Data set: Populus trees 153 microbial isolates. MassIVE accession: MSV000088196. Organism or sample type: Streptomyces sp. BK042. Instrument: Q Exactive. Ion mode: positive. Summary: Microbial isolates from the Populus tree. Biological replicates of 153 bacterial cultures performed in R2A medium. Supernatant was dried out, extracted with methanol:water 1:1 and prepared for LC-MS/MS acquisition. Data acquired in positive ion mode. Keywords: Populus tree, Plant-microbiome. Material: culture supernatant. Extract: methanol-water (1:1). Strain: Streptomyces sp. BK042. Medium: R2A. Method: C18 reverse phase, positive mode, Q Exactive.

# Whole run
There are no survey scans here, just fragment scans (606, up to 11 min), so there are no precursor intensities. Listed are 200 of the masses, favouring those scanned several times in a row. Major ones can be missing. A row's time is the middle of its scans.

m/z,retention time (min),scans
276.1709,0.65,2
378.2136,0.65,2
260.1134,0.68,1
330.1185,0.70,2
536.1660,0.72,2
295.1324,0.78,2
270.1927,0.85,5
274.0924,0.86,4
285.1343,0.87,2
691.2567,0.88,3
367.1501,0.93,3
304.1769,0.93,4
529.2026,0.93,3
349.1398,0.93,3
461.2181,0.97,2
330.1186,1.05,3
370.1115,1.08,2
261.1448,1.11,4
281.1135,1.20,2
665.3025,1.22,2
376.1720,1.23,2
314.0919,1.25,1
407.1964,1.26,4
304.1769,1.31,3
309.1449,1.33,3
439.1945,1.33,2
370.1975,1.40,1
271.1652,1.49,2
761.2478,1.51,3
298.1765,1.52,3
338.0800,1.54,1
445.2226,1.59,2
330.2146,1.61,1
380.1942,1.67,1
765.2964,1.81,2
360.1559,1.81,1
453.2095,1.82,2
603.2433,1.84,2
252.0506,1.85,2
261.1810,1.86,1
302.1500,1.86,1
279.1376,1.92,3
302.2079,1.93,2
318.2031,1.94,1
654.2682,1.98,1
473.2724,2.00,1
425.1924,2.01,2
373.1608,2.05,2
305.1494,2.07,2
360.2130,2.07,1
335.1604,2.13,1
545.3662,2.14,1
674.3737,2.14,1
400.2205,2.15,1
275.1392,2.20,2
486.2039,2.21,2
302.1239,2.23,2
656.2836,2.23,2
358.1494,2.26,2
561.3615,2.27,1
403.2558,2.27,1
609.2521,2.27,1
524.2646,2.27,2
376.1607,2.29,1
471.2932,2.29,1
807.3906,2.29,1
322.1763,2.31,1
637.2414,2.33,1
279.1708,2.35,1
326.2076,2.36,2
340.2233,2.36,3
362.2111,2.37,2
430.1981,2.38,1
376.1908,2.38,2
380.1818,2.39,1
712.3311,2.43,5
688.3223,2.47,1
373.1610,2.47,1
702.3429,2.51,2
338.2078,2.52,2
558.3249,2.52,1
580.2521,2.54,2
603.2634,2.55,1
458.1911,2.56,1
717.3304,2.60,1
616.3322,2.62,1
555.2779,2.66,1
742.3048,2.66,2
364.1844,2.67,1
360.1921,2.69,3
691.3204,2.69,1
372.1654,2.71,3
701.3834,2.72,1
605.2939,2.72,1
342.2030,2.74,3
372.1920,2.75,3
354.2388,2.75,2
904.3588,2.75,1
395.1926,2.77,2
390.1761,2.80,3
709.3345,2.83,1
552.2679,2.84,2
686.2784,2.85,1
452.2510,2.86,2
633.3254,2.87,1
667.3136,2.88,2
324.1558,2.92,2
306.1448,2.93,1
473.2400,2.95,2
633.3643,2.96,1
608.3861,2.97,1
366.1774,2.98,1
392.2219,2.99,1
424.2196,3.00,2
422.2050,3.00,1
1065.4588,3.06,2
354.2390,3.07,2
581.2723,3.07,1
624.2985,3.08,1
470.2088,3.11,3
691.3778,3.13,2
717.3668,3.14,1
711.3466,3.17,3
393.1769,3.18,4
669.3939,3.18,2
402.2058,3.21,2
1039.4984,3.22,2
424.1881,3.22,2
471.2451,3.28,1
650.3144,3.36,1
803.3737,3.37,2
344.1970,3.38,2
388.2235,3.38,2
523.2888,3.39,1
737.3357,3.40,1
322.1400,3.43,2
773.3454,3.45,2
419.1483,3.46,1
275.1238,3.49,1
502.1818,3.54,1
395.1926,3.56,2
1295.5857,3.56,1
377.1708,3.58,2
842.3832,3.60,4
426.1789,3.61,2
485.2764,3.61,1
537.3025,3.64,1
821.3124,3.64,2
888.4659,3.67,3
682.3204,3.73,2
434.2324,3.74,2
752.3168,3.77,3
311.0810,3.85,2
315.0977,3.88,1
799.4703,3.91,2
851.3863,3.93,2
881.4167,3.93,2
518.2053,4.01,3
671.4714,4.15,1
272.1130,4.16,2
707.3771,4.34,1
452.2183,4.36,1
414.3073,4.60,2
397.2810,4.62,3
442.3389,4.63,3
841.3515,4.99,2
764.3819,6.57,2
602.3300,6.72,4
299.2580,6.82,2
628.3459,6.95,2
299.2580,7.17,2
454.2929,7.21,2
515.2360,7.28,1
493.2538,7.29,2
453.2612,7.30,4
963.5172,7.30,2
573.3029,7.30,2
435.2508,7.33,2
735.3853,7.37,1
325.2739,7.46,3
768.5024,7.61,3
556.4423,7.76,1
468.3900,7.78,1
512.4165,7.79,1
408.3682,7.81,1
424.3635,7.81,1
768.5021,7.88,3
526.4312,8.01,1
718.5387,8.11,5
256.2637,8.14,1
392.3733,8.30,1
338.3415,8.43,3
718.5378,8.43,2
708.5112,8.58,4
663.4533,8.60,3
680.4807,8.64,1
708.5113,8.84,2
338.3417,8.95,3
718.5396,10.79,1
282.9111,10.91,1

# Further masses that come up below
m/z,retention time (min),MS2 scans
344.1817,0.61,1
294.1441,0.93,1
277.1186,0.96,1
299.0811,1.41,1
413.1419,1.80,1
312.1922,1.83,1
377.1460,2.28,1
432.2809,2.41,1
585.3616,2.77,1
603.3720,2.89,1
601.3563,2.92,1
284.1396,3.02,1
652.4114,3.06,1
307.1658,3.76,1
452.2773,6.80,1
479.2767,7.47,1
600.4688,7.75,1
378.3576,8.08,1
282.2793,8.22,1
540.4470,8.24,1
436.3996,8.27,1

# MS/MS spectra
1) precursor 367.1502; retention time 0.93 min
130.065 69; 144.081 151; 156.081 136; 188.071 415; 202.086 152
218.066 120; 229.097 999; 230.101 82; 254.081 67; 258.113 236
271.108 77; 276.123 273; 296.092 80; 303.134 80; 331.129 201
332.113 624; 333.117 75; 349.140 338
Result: [M+H]+ of C17H22N2O7; probably 1-beta-D-Glucopyranosyl-L-tryptophan, NC(Cc1cn(C2OC(CO)C(O)C(O)C2O)c2ccccc12)C(=O)O or a near isomer.
Assigned peaks: 130.065 = C9H8N+ | 144.081 = C10H10N+ | 156.081 = C11H10N+ | 188.071 = C11H10NO2+ | 202.086 = C12H12NO2+ | 218.066 = C8H12NO6+ | 229.097 = C13H13N2O2+ | 254.081 = C15H12NO3+ | 258.113 = C15H16NO3+ | 271.108 = C15H15N2O3+ | 276.123 = C15H18NO4+ | 296.092 = C17H14NO4+ | 303.134 = C16H19N2O4+ | 331.129 = C17H19N2O5+ | 332.113 = C17H18NO6+ | 349.140 = C17H21N2O6+

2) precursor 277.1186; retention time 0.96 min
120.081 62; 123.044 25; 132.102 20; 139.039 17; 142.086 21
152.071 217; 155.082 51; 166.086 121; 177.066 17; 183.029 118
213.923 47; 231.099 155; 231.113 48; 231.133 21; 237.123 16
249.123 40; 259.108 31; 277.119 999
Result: [M+H]+ of C14H16N2O4; a weak lead is JS-3, O=C1NC(Cc2ccc(O)c(O)c2)C(=O)N2CCCC12 or something close to it. Likely class: Carboxylic acids and derivatives.
Assigned peaks: 120.081 = C8H10N+ | 123.044 = C7H7O2+ | 139.039 = C7H7O3+ | 142.086 = C7H12NO2+ | 152.071 = C8H10NO2+ | 155.082 = C7H11N2O2+ | 166.086 = C9H12NO2+ | 177.066 = C9H9N2O2+ | 231.113 = C13H15N2O2+ | 249.123 = C13H17N2O3+ | 259.108 = C14H15N2O3+ | 277.119 = C14H17N2O4+ (precursor)
Structure candidates for C14H16N2O4 [M+H]+, most likely first: JS-3, O=C1NC(Cc2ccc(O)c(O)c2)C(=O)N2CCCC12: 0.11 | none of these: 0.89

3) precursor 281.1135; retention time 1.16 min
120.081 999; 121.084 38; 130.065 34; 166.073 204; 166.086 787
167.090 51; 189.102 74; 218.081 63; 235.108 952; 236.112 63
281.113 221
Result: [M+H]+ of C13H16N2O5. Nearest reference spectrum Asp-Phe, NC(CC(=O)O)C(=O)NC(Cc1ccccc1)C(=O)O; the fit is partial, so an isomer is as likely.
Assigned peaks: 120.081 = C8H10N+ | 130.065 = C9H8N+ | 166.086 = C9H12NO2+ | 235.108 = C12H15N2O3+ | 281.113 = C13H17N2O5+ (precursor)

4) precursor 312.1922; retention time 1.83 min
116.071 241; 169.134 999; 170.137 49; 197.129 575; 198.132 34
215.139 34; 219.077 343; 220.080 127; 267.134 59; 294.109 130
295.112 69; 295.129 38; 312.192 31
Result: [M+H]+ of C15H25N3O4; a weak lead is Pro-Val-Pro, CC(C)C(NC(=O)C1CCCN1)C(=O)N1CCCC1C(=O)O or something close to it.
Assigned peaks: 116.071 = C5H10NO2+ | 169.134 = C9H17N2O+ | 197.129 = C10H17N2O2+ | 267.134 = C13H19N2O4+ | 312.192 = C15H26N3O4+ (precursor)
Structure candidates for C15H25N3O4 [M+H]+, most likely first: Pro-Val-Pro, CC(C)C(NC(=O)C1CCCN1)C(=O)N1CCCC1C(=O)O: 0.28 | Val-pro-pro, CC(C)C(N)C(=O)N1CCCC1C(=O)N1CCCC1C(=O)O: 0.11 | none of these: 0.61

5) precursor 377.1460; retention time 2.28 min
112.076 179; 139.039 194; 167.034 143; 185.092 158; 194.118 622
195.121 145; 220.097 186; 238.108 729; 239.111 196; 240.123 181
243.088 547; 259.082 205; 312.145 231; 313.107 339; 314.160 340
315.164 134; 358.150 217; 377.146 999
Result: [M+H]+ of C17H20N4O6; best candidate, uncertain: Riboflavin, Cc1cc2nc3c(=O)[nH]c(=O)nc-3n(CC(O)C(O)C(O)CO)c2cc1C.
Assigned peaks: 112.076 = C6H10NO+ | 139.039 = C7H7O3+ | 167.034 = C8H7O4+ | 185.092 = C8H13N2O3+ | 194.118 = C11H16NO2+ | 220.097 = C12H14NO3+ | 238.108 = C12H16NO4+ | 240.123 = C12H18NO4+ | 243.088 = C12H11N4O2+ | 313.107 = C16H15N3O4+• | 377.146 = C17H21N4O6+ (precursor)
Structure candidates for C17H20N4O6 [M+H]+, most likely first: Riboflavin, Cc1cc2nc3c(=O)[nH]c(=O)nc-3n(CC(O)C(O)C(O)CO)c2cc1C: 0.61 | Cc1ccc2c(nc3c(=O)[nH]c(=O)nc-3n2CC(O)C(O)C(O)CO)c1C: 0.11 | none of these: 0.28

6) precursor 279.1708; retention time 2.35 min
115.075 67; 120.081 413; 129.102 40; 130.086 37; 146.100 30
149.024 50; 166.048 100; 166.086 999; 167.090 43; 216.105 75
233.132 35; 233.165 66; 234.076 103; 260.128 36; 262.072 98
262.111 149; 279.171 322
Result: [M+H]+ of C15H22N2O3; a weak lead is H-Leu-Phe-OH, CC(C)CC(N)C(=O)NC(Cc1ccccc1)C(=O)O or something close to it.
Assigned peaks: 115.075 = C6H11O2+ | 120.081 = C8H10N+ | 149.024 = C8H5O3+ | 166.086 = C9H12NO2+ | 233.165 = C14H21N2O+ | 279.171 = C15H23N2O3+ (precursor)

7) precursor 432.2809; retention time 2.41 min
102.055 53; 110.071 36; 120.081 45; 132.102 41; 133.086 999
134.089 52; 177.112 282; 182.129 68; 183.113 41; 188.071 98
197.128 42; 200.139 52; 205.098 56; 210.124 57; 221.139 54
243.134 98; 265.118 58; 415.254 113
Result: [M+NH4]+ of C18H38O10; probably Nonaethylene glycol, OCCOCCOCCOCCOCCOCCOCCOCCOCCO or a near isomer. Likely class: Organooxygen compounds.
Assigned peaks: 133.086 = C6H13O3+ | 177.112 = C8H17O4+ | 188.071 = C11H10NO2+ | 221.139 = C10H21O5+ | 415.254 = C18H39O10+
Structure candidates for C18H38O10 [M+NH4]+, most likely first: Nonaethylene glycol, OCCOCCOCCOCCOCCOCCOCCOCCOCCO: 0.36 | none of these: 0.64

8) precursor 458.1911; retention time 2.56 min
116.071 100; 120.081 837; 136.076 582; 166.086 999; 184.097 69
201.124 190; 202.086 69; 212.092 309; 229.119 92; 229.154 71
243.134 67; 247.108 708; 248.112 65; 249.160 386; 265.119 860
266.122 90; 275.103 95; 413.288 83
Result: [M+H]+ of C23H27N3O7; a weak lead is Glu-Tyr-Phe, NC(CCC(=O)O)C(=O)NC(Cc1ccc(O)cc1)C(=O)NC(Cc1ccccc1)C(=O)O or something close to it.
Assigned peaks: 116.071 = C5H10NO2+ | 120.081 = C8H10N+ | 136.076 = C8H10NO+ | 166.086 = C9H12NO2+ | 184.097 = C9H14NO3+ | 201.124 = C9H17N2O3+ | 202.086 = C12H12NO2+ | 212.092 = C10H14NO4+ | 229.119 = C10H17N2O4+ | 229.154 = C11H21N2O3+ | 243.134 = C11H19N2O4+ | 247.108 = C13H15N2O3+ | 249.160 = C14H21N2O2+ | 265.119 = C13H17N2O4+ | 275.103 = C14H15N2O4+
Structure candidates for C23H27N3O7 [M+H]+, most likely first: Glu-Tyr-Phe, NC(CCC(=O)O)C(=O)NC(Cc1ccc(O)cc1)C(=O)NC(Cc1ccccc1)C(=O)O: 0.37 | none of these: 0.63

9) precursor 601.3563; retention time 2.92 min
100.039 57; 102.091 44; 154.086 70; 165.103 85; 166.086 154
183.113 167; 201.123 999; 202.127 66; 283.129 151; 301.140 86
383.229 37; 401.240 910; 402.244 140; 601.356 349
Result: [M+H]+ of deferrioxamine E (C27H48N6O9); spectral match. O=C1CCC(=O)N(O)CCCCCNC(=O)CCC(=O)N(O)CCCCCNC(=O)CCC(=O)N(O)CCCCCN1 No standard was run, so an isomer is possible.
Assigned peaks: 100.039 = C4H6NO2+ | 102.091 = C5H12NO+ | 154.086 = C8H12NO2+ | 165.103 = C9H13N2O+ | 166.086 = C9H12NO2+ | 183.113 = C9H15N2O2+ | 201.123 = C9H17N2O3+ | 283.129 = C13H19N2O5+ | 301.140 = C13H21N2O6+ | 401.240 = C18H33N4O6+ | 601.356 = C27H49N6O9+ (precursor)

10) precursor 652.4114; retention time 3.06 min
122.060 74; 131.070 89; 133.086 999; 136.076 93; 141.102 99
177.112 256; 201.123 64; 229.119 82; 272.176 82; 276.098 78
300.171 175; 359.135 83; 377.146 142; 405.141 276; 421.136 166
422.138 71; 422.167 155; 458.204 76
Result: [M+NH4]+ of C28H58O15, probably HO-PEG14-OH, OCCOCCOCCOCCOCCOCCOCCOCCOCCOCCOCCOCCOCCOCCO.
Assigned peaks: 131.070 = C6H11O3+ | 133.086 = C6H13O3+ | 177.112 = C8H17O4+
Structure candidates for C28H58O15 [M+NH4]+, most likely first: HO-PEG14-OH, OCCOCCOCCOCCOCCOCCOCCOCCOCCOCCOCCOCCOCCOCCO: 0.83 | none of these: 0.17

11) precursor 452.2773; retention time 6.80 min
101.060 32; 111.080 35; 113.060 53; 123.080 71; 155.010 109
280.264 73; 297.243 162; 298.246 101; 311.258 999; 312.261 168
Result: Level 3: LPE 16:1 | C21H42NO7P | [M+H]+. Double-bond position and branching are not determined.
Assigned peaks: 113.060 = C6H9O2+ | 123.080 = C8H11O+ | 155.010 = C3H8O5P+ | 280.264 = C18H34NO+ | 297.243 = C18H33O3+ | 311.258 = C19H35O3+

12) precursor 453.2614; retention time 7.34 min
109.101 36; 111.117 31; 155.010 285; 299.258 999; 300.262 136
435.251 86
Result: Likely the lipid LPG 15:0 (C21H43O9P, [M+H-H2O]+).
Assigned peaks: 155.010 = C3H8O5P+ | 299.258 = C18H35O3+ | 435.251 = C21H40O7P+

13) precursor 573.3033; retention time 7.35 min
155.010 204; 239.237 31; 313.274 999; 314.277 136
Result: Likely the lipid LPI 16:0 (C25H49O12P, [M+H]+).
Assigned peaks: 155.010 = C3H8O5P+ | 313.274 = C19H37O3+

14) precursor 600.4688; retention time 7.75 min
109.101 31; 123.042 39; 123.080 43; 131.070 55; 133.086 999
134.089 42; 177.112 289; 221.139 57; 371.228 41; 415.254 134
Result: [M+NH4]+ of C30H62O10; probably Polidocanol, CCCCCCCCCCCCOCCOCCOCCOCCOCCOCCOCCOCCOCCO or a near isomer. Likely class: Organooxygen compounds.
Assigned peaks: 123.080 = C8H11O+ | 131.070 = C6H11O3+ | 133.086 = C6H13O3+ | 177.112 = C8H17O4+ | 221.139 = C10H21O5+ | 371.228 = C16H35O9+ | 415.254 = C18H39O10+

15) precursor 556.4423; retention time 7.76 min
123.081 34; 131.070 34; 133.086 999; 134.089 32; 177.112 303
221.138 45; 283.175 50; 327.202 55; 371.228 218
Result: [M+NH4]+ of C28H58O9; a weak lead is Octaethylene glycol monododecyl ether, CCCCCCCCCCCCOCCOCCOCCOCCOCCOCCOCCOCCO or something close to it. Likely class: Organooxygen compounds.
Assigned peaks: 133.086 = C6H13O3+ | 177.112 = C8H17O4+ | 221.138 = C10H21O5+ | 283.175 = C12H27O7+ | 327.202 = C14H31O8+ | 371.228 = C16H35O9+

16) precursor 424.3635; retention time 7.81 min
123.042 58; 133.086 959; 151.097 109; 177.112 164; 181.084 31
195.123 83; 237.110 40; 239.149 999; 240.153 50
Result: [M+NH4]+ of C22H46O6; probably Laureth-5, CCCCCCCCCCCCOCCOCCOCCOCCOCCO or a near isomer.
Assigned peaks: 151.097 = C6H15O4+ | 195.123 = C8H19O5+ | 239.149 = C10H23O6+
Structure candidates for C22H46O6 [M+NH4]+, most likely first: Laureth-5, CCCCCCCCCCCCOCCOCCOCCOCCOCCO: 0.44 | CCCCCCCCCCC(C)OCCOCCOCCOCCOCCO: 0.17 | CCCCCCCCCC(CC)OCCOCCOCCOCCOCCO: 0.04 | CCCCCCCC(CCCC)OCCOCCOCCOCCOCCO: 0.03 | none of these: 0.32

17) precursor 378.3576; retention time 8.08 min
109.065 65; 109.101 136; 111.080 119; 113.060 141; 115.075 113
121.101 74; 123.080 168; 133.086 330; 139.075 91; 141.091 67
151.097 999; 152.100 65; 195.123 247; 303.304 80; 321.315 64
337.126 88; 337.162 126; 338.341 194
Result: [M+NH4]+ of C21H44O4; a weak lead is 2-[2-(2-pentadecoxyethoxy)ethoxy]ethanol, CCCCCCCCCCCCCCCOCCOCCOCCO or something close to it.
Assigned peaks: 109.065 = C7H9O+ | 109.101 = C8H13+ | 111.080 = C7H11O+ | 113.060 = C6H9O2+ | 115.075 = C6H11O2+ | 121.101 = C9H13+ | 123.080 = C8H11O+ | 141.091 = C8H13O2+ | 151.097 = C6H15O4+

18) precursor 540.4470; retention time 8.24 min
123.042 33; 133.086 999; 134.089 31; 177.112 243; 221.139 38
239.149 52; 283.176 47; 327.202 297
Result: [M+NH4]+ of C28H58O8; a weak lead is CCCCCCCCCCCCCCOCCOCCOCCOCCOCCOCCOCCO or something close to it. Likely class: Organooxygen compounds.
Assigned peaks: 239.149 = C10H23O6+ | 283.176 = C12H27O7+ | 327.202 = C14H31O8+

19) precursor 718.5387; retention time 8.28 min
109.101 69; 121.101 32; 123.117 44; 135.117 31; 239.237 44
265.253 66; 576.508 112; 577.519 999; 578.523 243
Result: phosphatidylethanolamine; PE 34:1; C39H76NO8P; [M+H]+. Only the total of carbons and double bonds is known.
Assigned peaks: 109.101 = C8H13+ | 123.117 = C9H15+ | 239.237 = C16H31O+ | 265.253 = C18H33O+ | 577.519 = C37H69O4+

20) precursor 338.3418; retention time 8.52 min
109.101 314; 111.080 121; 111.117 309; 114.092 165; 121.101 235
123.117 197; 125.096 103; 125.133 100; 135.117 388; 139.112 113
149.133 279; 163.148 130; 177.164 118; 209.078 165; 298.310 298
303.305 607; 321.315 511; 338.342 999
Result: Tentative: FA 22:1 amide (C22H43NO, [M+H]+).
Assigned peaks: 109.101 = C8H13+ | 111.117 = C8H15+ | 114.092 = C6H12NO+ | 121.101 = C9H13+ | 123.117 = C9H15+ | 125.133 = C9H17+ | 135.117 = C10H15+ | 139.112 = C9H15O+ | 149.133 = C11H17+ | 163.148 = C12H19+ | 177.164 = C13H21+ | 303.305 = C22H39+ | 321.315 = C22H41O+ | 338.342 = C22H44NO+ (precursor)

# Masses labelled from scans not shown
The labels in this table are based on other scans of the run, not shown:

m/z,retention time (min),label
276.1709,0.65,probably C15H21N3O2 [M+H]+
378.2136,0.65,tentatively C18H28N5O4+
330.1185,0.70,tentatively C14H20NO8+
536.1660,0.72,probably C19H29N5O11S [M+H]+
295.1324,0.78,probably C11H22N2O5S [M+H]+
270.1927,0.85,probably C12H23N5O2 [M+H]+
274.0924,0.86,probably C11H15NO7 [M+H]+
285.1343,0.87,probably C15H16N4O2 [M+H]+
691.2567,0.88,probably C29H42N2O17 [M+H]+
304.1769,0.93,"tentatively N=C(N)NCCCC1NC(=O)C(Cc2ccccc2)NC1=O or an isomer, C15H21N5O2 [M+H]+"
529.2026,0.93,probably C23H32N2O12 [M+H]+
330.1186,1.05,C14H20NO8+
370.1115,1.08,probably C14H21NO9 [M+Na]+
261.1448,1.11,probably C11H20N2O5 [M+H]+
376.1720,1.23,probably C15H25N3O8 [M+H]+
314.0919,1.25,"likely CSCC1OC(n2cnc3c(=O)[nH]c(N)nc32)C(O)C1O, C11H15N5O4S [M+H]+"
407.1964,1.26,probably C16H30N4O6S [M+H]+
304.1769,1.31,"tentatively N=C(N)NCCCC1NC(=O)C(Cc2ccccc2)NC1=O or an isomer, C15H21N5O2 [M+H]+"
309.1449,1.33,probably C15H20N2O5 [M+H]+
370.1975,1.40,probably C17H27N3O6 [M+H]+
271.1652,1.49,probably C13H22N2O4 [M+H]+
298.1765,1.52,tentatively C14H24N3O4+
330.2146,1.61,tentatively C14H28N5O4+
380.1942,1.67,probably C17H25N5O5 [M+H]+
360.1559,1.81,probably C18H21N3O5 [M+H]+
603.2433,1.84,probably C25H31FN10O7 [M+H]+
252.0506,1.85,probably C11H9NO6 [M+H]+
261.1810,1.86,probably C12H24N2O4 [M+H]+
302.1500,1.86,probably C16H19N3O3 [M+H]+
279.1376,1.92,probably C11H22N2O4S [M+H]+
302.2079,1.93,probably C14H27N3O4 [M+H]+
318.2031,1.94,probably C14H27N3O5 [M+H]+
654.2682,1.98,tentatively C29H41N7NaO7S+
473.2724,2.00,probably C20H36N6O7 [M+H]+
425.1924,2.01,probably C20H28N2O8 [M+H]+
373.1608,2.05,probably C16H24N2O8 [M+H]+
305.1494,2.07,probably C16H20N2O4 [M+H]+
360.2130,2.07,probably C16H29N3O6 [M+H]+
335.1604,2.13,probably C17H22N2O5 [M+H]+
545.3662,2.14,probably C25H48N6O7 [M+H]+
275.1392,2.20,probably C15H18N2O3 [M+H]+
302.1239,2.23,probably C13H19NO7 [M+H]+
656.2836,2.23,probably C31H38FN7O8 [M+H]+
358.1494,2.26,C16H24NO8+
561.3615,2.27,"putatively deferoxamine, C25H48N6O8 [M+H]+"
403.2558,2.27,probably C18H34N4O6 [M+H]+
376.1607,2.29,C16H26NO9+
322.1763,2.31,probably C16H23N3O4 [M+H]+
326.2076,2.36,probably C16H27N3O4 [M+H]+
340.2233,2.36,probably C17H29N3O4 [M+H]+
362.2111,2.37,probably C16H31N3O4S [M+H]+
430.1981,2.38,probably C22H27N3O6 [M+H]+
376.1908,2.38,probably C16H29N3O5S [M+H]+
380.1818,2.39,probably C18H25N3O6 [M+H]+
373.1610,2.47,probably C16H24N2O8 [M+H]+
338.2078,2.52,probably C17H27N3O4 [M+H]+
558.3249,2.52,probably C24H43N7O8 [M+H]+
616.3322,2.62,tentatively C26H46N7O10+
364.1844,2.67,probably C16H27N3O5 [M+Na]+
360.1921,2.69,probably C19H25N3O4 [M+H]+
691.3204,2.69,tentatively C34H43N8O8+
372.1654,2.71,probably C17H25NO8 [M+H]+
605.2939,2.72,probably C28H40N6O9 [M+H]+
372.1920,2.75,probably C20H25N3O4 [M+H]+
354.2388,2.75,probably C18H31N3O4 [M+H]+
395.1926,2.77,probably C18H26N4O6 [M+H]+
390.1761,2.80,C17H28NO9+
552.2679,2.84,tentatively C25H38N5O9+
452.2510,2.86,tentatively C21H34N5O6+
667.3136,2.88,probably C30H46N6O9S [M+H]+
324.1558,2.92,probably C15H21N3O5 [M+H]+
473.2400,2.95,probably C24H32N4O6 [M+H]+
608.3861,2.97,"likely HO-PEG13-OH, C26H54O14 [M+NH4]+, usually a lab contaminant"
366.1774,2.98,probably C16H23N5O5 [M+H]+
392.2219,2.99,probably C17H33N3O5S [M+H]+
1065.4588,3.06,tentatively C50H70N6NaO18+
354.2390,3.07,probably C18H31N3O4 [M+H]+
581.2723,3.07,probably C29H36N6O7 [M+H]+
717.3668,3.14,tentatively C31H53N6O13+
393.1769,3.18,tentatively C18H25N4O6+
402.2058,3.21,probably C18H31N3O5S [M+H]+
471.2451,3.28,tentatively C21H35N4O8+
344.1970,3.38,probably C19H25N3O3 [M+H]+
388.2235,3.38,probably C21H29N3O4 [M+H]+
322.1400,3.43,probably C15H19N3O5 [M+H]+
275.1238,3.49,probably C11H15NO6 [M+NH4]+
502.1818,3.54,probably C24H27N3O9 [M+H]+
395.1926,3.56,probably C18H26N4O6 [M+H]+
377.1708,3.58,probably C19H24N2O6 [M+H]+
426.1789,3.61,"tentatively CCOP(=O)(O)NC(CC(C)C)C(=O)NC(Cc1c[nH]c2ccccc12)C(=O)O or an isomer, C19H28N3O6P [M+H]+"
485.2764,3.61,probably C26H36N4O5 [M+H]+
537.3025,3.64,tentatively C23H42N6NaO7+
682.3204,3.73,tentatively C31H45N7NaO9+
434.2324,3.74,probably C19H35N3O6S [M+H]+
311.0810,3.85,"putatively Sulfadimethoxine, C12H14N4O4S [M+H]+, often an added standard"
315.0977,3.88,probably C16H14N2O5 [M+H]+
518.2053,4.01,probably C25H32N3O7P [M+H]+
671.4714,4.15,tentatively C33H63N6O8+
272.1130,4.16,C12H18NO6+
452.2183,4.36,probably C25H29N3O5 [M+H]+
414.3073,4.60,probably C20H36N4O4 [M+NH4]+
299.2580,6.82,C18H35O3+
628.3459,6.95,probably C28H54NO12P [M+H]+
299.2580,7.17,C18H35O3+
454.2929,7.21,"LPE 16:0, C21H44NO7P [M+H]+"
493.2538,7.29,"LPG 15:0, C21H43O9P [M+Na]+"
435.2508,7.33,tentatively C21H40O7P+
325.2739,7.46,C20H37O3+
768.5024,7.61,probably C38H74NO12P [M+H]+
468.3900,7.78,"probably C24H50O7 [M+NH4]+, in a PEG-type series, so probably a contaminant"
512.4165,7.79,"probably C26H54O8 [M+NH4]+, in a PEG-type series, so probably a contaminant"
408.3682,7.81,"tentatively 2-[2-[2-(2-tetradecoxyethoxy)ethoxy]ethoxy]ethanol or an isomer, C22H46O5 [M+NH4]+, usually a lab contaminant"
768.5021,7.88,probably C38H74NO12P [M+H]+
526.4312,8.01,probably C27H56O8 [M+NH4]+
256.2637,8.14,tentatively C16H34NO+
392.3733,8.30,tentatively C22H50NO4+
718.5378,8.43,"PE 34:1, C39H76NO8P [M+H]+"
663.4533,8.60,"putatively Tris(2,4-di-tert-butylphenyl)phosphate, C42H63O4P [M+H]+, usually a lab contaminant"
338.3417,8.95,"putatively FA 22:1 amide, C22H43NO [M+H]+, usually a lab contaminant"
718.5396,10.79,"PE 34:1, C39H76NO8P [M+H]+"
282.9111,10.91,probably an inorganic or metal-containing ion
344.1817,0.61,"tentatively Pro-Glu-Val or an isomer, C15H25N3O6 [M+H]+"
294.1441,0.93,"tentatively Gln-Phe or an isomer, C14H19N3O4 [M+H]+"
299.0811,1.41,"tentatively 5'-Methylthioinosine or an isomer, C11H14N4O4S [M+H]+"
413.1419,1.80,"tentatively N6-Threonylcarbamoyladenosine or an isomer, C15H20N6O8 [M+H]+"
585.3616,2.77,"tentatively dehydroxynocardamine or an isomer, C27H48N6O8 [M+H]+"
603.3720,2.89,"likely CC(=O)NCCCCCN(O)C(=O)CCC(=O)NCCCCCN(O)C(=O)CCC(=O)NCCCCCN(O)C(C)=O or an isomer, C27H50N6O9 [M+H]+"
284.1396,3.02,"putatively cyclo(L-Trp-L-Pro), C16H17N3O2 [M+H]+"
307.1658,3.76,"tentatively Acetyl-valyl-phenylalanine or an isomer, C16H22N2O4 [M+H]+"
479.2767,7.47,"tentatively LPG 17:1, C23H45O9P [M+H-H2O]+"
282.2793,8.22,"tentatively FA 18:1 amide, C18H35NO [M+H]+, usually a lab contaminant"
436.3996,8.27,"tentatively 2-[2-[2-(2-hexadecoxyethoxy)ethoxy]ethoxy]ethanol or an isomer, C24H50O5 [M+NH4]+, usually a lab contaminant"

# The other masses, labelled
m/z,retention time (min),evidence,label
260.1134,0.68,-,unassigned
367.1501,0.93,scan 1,"likely 1-beta-D-Glucopyranosyl-L-tryptophan or an isomer, C17H22N2O7 [M+H]+"
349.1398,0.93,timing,probably [M+H-H2O]+ of the molecule that gives 367.1501 (likely 1-beta-D-Glucopyranosyl-L-tryptophan or an isomer)
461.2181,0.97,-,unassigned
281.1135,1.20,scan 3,"tentatively Asp-Phe or an isomer, C13H16N2O5 [M+H]+"
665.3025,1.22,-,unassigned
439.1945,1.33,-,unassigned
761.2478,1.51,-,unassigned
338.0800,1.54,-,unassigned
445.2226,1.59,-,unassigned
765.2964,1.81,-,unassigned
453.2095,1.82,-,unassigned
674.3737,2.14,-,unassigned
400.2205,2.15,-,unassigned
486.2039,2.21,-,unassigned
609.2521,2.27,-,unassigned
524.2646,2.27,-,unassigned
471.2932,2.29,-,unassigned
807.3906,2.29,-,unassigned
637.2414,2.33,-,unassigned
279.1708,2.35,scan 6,"tentatively H-Leu-Phe-OH or an isomer, C15H22N2O3 [M+H]+"
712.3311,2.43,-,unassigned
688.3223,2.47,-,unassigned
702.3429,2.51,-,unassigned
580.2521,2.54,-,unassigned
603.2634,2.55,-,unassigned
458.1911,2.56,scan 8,"tentatively Glu-Tyr-Phe or an isomer, C23H27N3O7 [M+H]+"
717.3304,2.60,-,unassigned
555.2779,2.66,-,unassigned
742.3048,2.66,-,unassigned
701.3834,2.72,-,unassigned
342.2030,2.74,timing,probably [M+H]+ of the molecule that gives 364.1844 (C16H27N3O5)
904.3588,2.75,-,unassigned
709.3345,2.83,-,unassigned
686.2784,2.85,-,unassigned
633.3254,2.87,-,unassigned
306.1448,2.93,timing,probably [M+H-H2O]+ of the molecule that gives 324.1558 (C15H21N3O5)
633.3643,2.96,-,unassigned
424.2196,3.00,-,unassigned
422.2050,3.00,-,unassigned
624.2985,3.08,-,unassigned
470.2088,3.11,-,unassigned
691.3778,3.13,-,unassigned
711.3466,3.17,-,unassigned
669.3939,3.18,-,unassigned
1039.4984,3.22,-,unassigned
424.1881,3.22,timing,probably [M+Na]+ of the molecule that gives 402.2058 (C18H31N3O5S)
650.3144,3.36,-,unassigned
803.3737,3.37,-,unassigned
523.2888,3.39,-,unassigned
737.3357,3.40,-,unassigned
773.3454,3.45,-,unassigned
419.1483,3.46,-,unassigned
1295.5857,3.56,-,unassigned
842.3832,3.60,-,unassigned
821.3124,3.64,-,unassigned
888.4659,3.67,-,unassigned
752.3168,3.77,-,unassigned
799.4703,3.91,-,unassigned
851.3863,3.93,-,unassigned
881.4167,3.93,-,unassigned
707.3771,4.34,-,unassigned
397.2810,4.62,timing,probably [M+H]+ of the molecule that gives 414.3073 (C20H36N4O4)
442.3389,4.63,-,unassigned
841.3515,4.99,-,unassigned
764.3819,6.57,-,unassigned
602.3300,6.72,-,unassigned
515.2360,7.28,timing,probably [M+2Na-H]+ of the molecule that gives 493.2538 (LPG 15:0)
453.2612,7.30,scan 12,"likely LPG 15:0, C21H43O9P [M+H-H2O]+"
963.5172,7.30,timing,probably [2M+Na]+ of the molecule that gives 493.2538 (LPG 15:0)
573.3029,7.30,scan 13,"likely LPI 16:0, C25H49O12P [M+H]+"
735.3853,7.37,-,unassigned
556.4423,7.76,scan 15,"tentatively Octaethylene glycol monododecyl ether or an isomer, C28H58O9 [M+NH4]+, usually a lab contaminant"
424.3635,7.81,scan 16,"likely Laureth-5 or an isomer, C22H46O6 [M+NH4]+, usually a lab contaminant"
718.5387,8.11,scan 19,"PE 34:1, C39H76NO8P [M+H]+"
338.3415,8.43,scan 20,"tentatively FA 22:1 amide or an isomer, C22H43NO [M+H]+, usually a lab contaminant"
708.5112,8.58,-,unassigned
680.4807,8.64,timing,"probably [M+NH4]+ of the molecule that gives 663.4533 (putatively Tris(2,4-di-tert-butylphenyl)phosphate), usually a lab contaminant"
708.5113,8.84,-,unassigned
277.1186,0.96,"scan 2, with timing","tentatively JS-3 or an isomer, C14H16N2O4 [M+H]+, though it may just be [M+H-NH3]+ of the molecule that gives 294.1441 (tentatively Gln-Phe or an isomer)"
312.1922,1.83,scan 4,"tentatively Pro-Val-Pro or an isomer, C15H25N3O4 [M+H]+"
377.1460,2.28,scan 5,"tentatively Riboflavin, C17H20N4O6 [M+H]+"
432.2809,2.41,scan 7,"likely Nonaethylene glycol or an isomer, C18H38O10 [M+NH4]+, usually a lab contaminant"
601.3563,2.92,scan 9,"putatively deferrioxamine E, C27H48N6O9 [M+H]+"
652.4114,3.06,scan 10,"likely HO-PEG14-OH, C28H58O15 [M+NH4]+, usually a lab contaminant"
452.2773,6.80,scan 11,"LPE 16:1, C21H42NO7P [M+H]+"
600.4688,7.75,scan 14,"likely Polidocanol or an isomer, C30H62O10 [M+NH4]+, usually a lab contaminant"
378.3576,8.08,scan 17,"tentatively 2-[2-(2-pentadecoxyethoxy)ethoxy]ethanol or an isomer, C21H44O4 [M+NH4]+, usually a lab contaminant"
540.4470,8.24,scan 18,"tentatively CCCCCCCCCCCCCCOCCOCCOCCOCCOCCOCCOCCO or an isomer, C28H58O8 [M+NH4]+, usually a lab contaminant"

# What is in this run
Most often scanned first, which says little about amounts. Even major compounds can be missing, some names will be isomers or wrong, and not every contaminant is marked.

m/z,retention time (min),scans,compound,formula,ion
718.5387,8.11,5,PE 34:1,C39H76NO8P,[M+H]+
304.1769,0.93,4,tentatively N=C(N)NCCCC1NC(=O)C(Cc2ccccc2)NC1=O or an isomer,C15H21N5O2,[M+H]+
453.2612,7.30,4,likely LPG 15:0,C21H43O9P,[M+H-H2O]+
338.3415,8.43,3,"tentatively FA 22:1 amide or an isomer, usually a lab contaminant",C22H43NO,[M+H]+
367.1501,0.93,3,likely 1-beta-D-Glucopyranosyl-L-tryptophan or an isomer,C17H22N2O7,[M+H]+
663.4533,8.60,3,"putatively Tris(2,4-di-tert-butylphenyl)phosphate, usually a lab contaminant",C42H63O4P,[M+H]+
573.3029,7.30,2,likely LPI 16:0,C25H49O12P,[M+H]+
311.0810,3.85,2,"putatively Sulfadimethoxine, often an added standard",C12H14N4O4S,[M+H]+
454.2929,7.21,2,LPE 16:0,C21H44NO7P,[M+H]+
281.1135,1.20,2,tentatively Asp-Phe or an isomer,C13H16N2O5,[M+H]+
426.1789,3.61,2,tentatively CCOP(=O)(O)NC(CC(C)C)C(=O)NC(Cc1c[nH]c2ccccc12)C(=O)O or an isomer,C19H28N3O6P,[M+H]+
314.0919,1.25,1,likely CSCC1OC(n2cnc3c(=O)[nH]c(N)nc32)C(O)C1O,C11H15N5O4S,[M+H]+
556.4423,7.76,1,"tentatively Octaethylene glycol monododecyl ether or an isomer, usually a lab contaminant",C28H58O9,[M+NH4]+
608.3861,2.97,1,"likely HO-PEG13-OH, usually a lab contaminant",C26H54O14,[M+NH4]+
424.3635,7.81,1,"likely Laureth-5 or an isomer, usually a lab contaminant",C22H46O6,[M+NH4]+
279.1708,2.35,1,tentatively H-Leu-Phe-OH or an isomer,C15H22N2O3,[M+H]+
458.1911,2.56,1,tentatively Glu-Tyr-Phe or an isomer,C23H27N3O7,[M+H]+
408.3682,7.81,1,"tentatively 2-[2-[2-(2-tetradecoxyethoxy)ethoxy]ethoxy]ethanol or an isomer, usually a lab contaminant",C22H46O5,[M+NH4]+
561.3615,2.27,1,putatively deferoxamine,C25H48N6O8,[M+H]+
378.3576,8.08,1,"tentatively 2-[2-(2-pentadecoxyethoxy)ethoxy]ethanol or an isomer, usually a lab contaminant",C21H44O4,[M+NH4]+
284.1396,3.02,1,putatively cyclo(L-Trp-L-Pro),C16H17N3O2,[M+H]+
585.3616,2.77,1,tentatively dehydroxynocardamine or an isomer,C27H48N6O8,[M+H]+
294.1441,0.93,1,tentatively Gln-Phe or an isomer,C14H19N3O4,[M+H]+
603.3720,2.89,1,likely CC(=O)NCCCCCN(O)C(=O)CCC(=O)NCCCCCN(O)C(=O)CCC(=O)NCCCCCN(O)C(C)=O or an isomer,C27H50N6O9,[M+H]+
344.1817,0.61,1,tentatively Pro-Glu-Val or an isomer,C15H25N3O6,[M+H]+
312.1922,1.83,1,tentatively Pro-Val-Pro or an isomer,C15H25N3O4,[M+H]+
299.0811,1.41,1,tentatively 5'-Methylthioinosine or an isomer,C11H14N4O4S,[M+H]+
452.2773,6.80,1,LPE 16:1,C21H42NO7P,[M+H]+
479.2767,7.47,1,tentatively LPG 17:1,C23H45O9P,[M+H-H2O]+
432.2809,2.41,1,"likely Nonaethylene glycol or an isomer, usually a lab contaminant",C18H38O10,[M+NH4]+
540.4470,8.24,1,"tentatively CCCCCCCCCCCCCCOCCOCCOCCOCCOCCOCCOCCO or an isomer, usually a lab contaminant",C28H58O8,[M+NH4]+
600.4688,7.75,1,"likely Polidocanol or an isomer, usually a lab contaminant",C30H62O10,[M+NH4]+
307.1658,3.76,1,tentatively Acetyl-valyl-phenylalanine or an isomer,C16H22N2O4,[M+H]+
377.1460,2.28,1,tentatively Riboflavin,C17H20N4O6,[M+H]+
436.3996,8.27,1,"tentatively 2-[2-[2-(2-hexadecoxyethoxy)ethoxy]ethoxy]ethanol or an isomer, usually a lab contaminant",C24H50O5,[M+NH4]+
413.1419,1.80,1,tentatively N6-Threonylcarbamoyladenosine or an isomer,C15H20N6O8,[M+H]+
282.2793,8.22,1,"tentatively FA 18:1 amide, usually a lab contaminant",C18H35NO,[M+H]+
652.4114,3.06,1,"likely HO-PEG14-OH, usually a lab contaminant",C28H58O15,[M+NH4]+
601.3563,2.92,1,putatively deferrioxamine E,C27H48N6O9,[M+H]+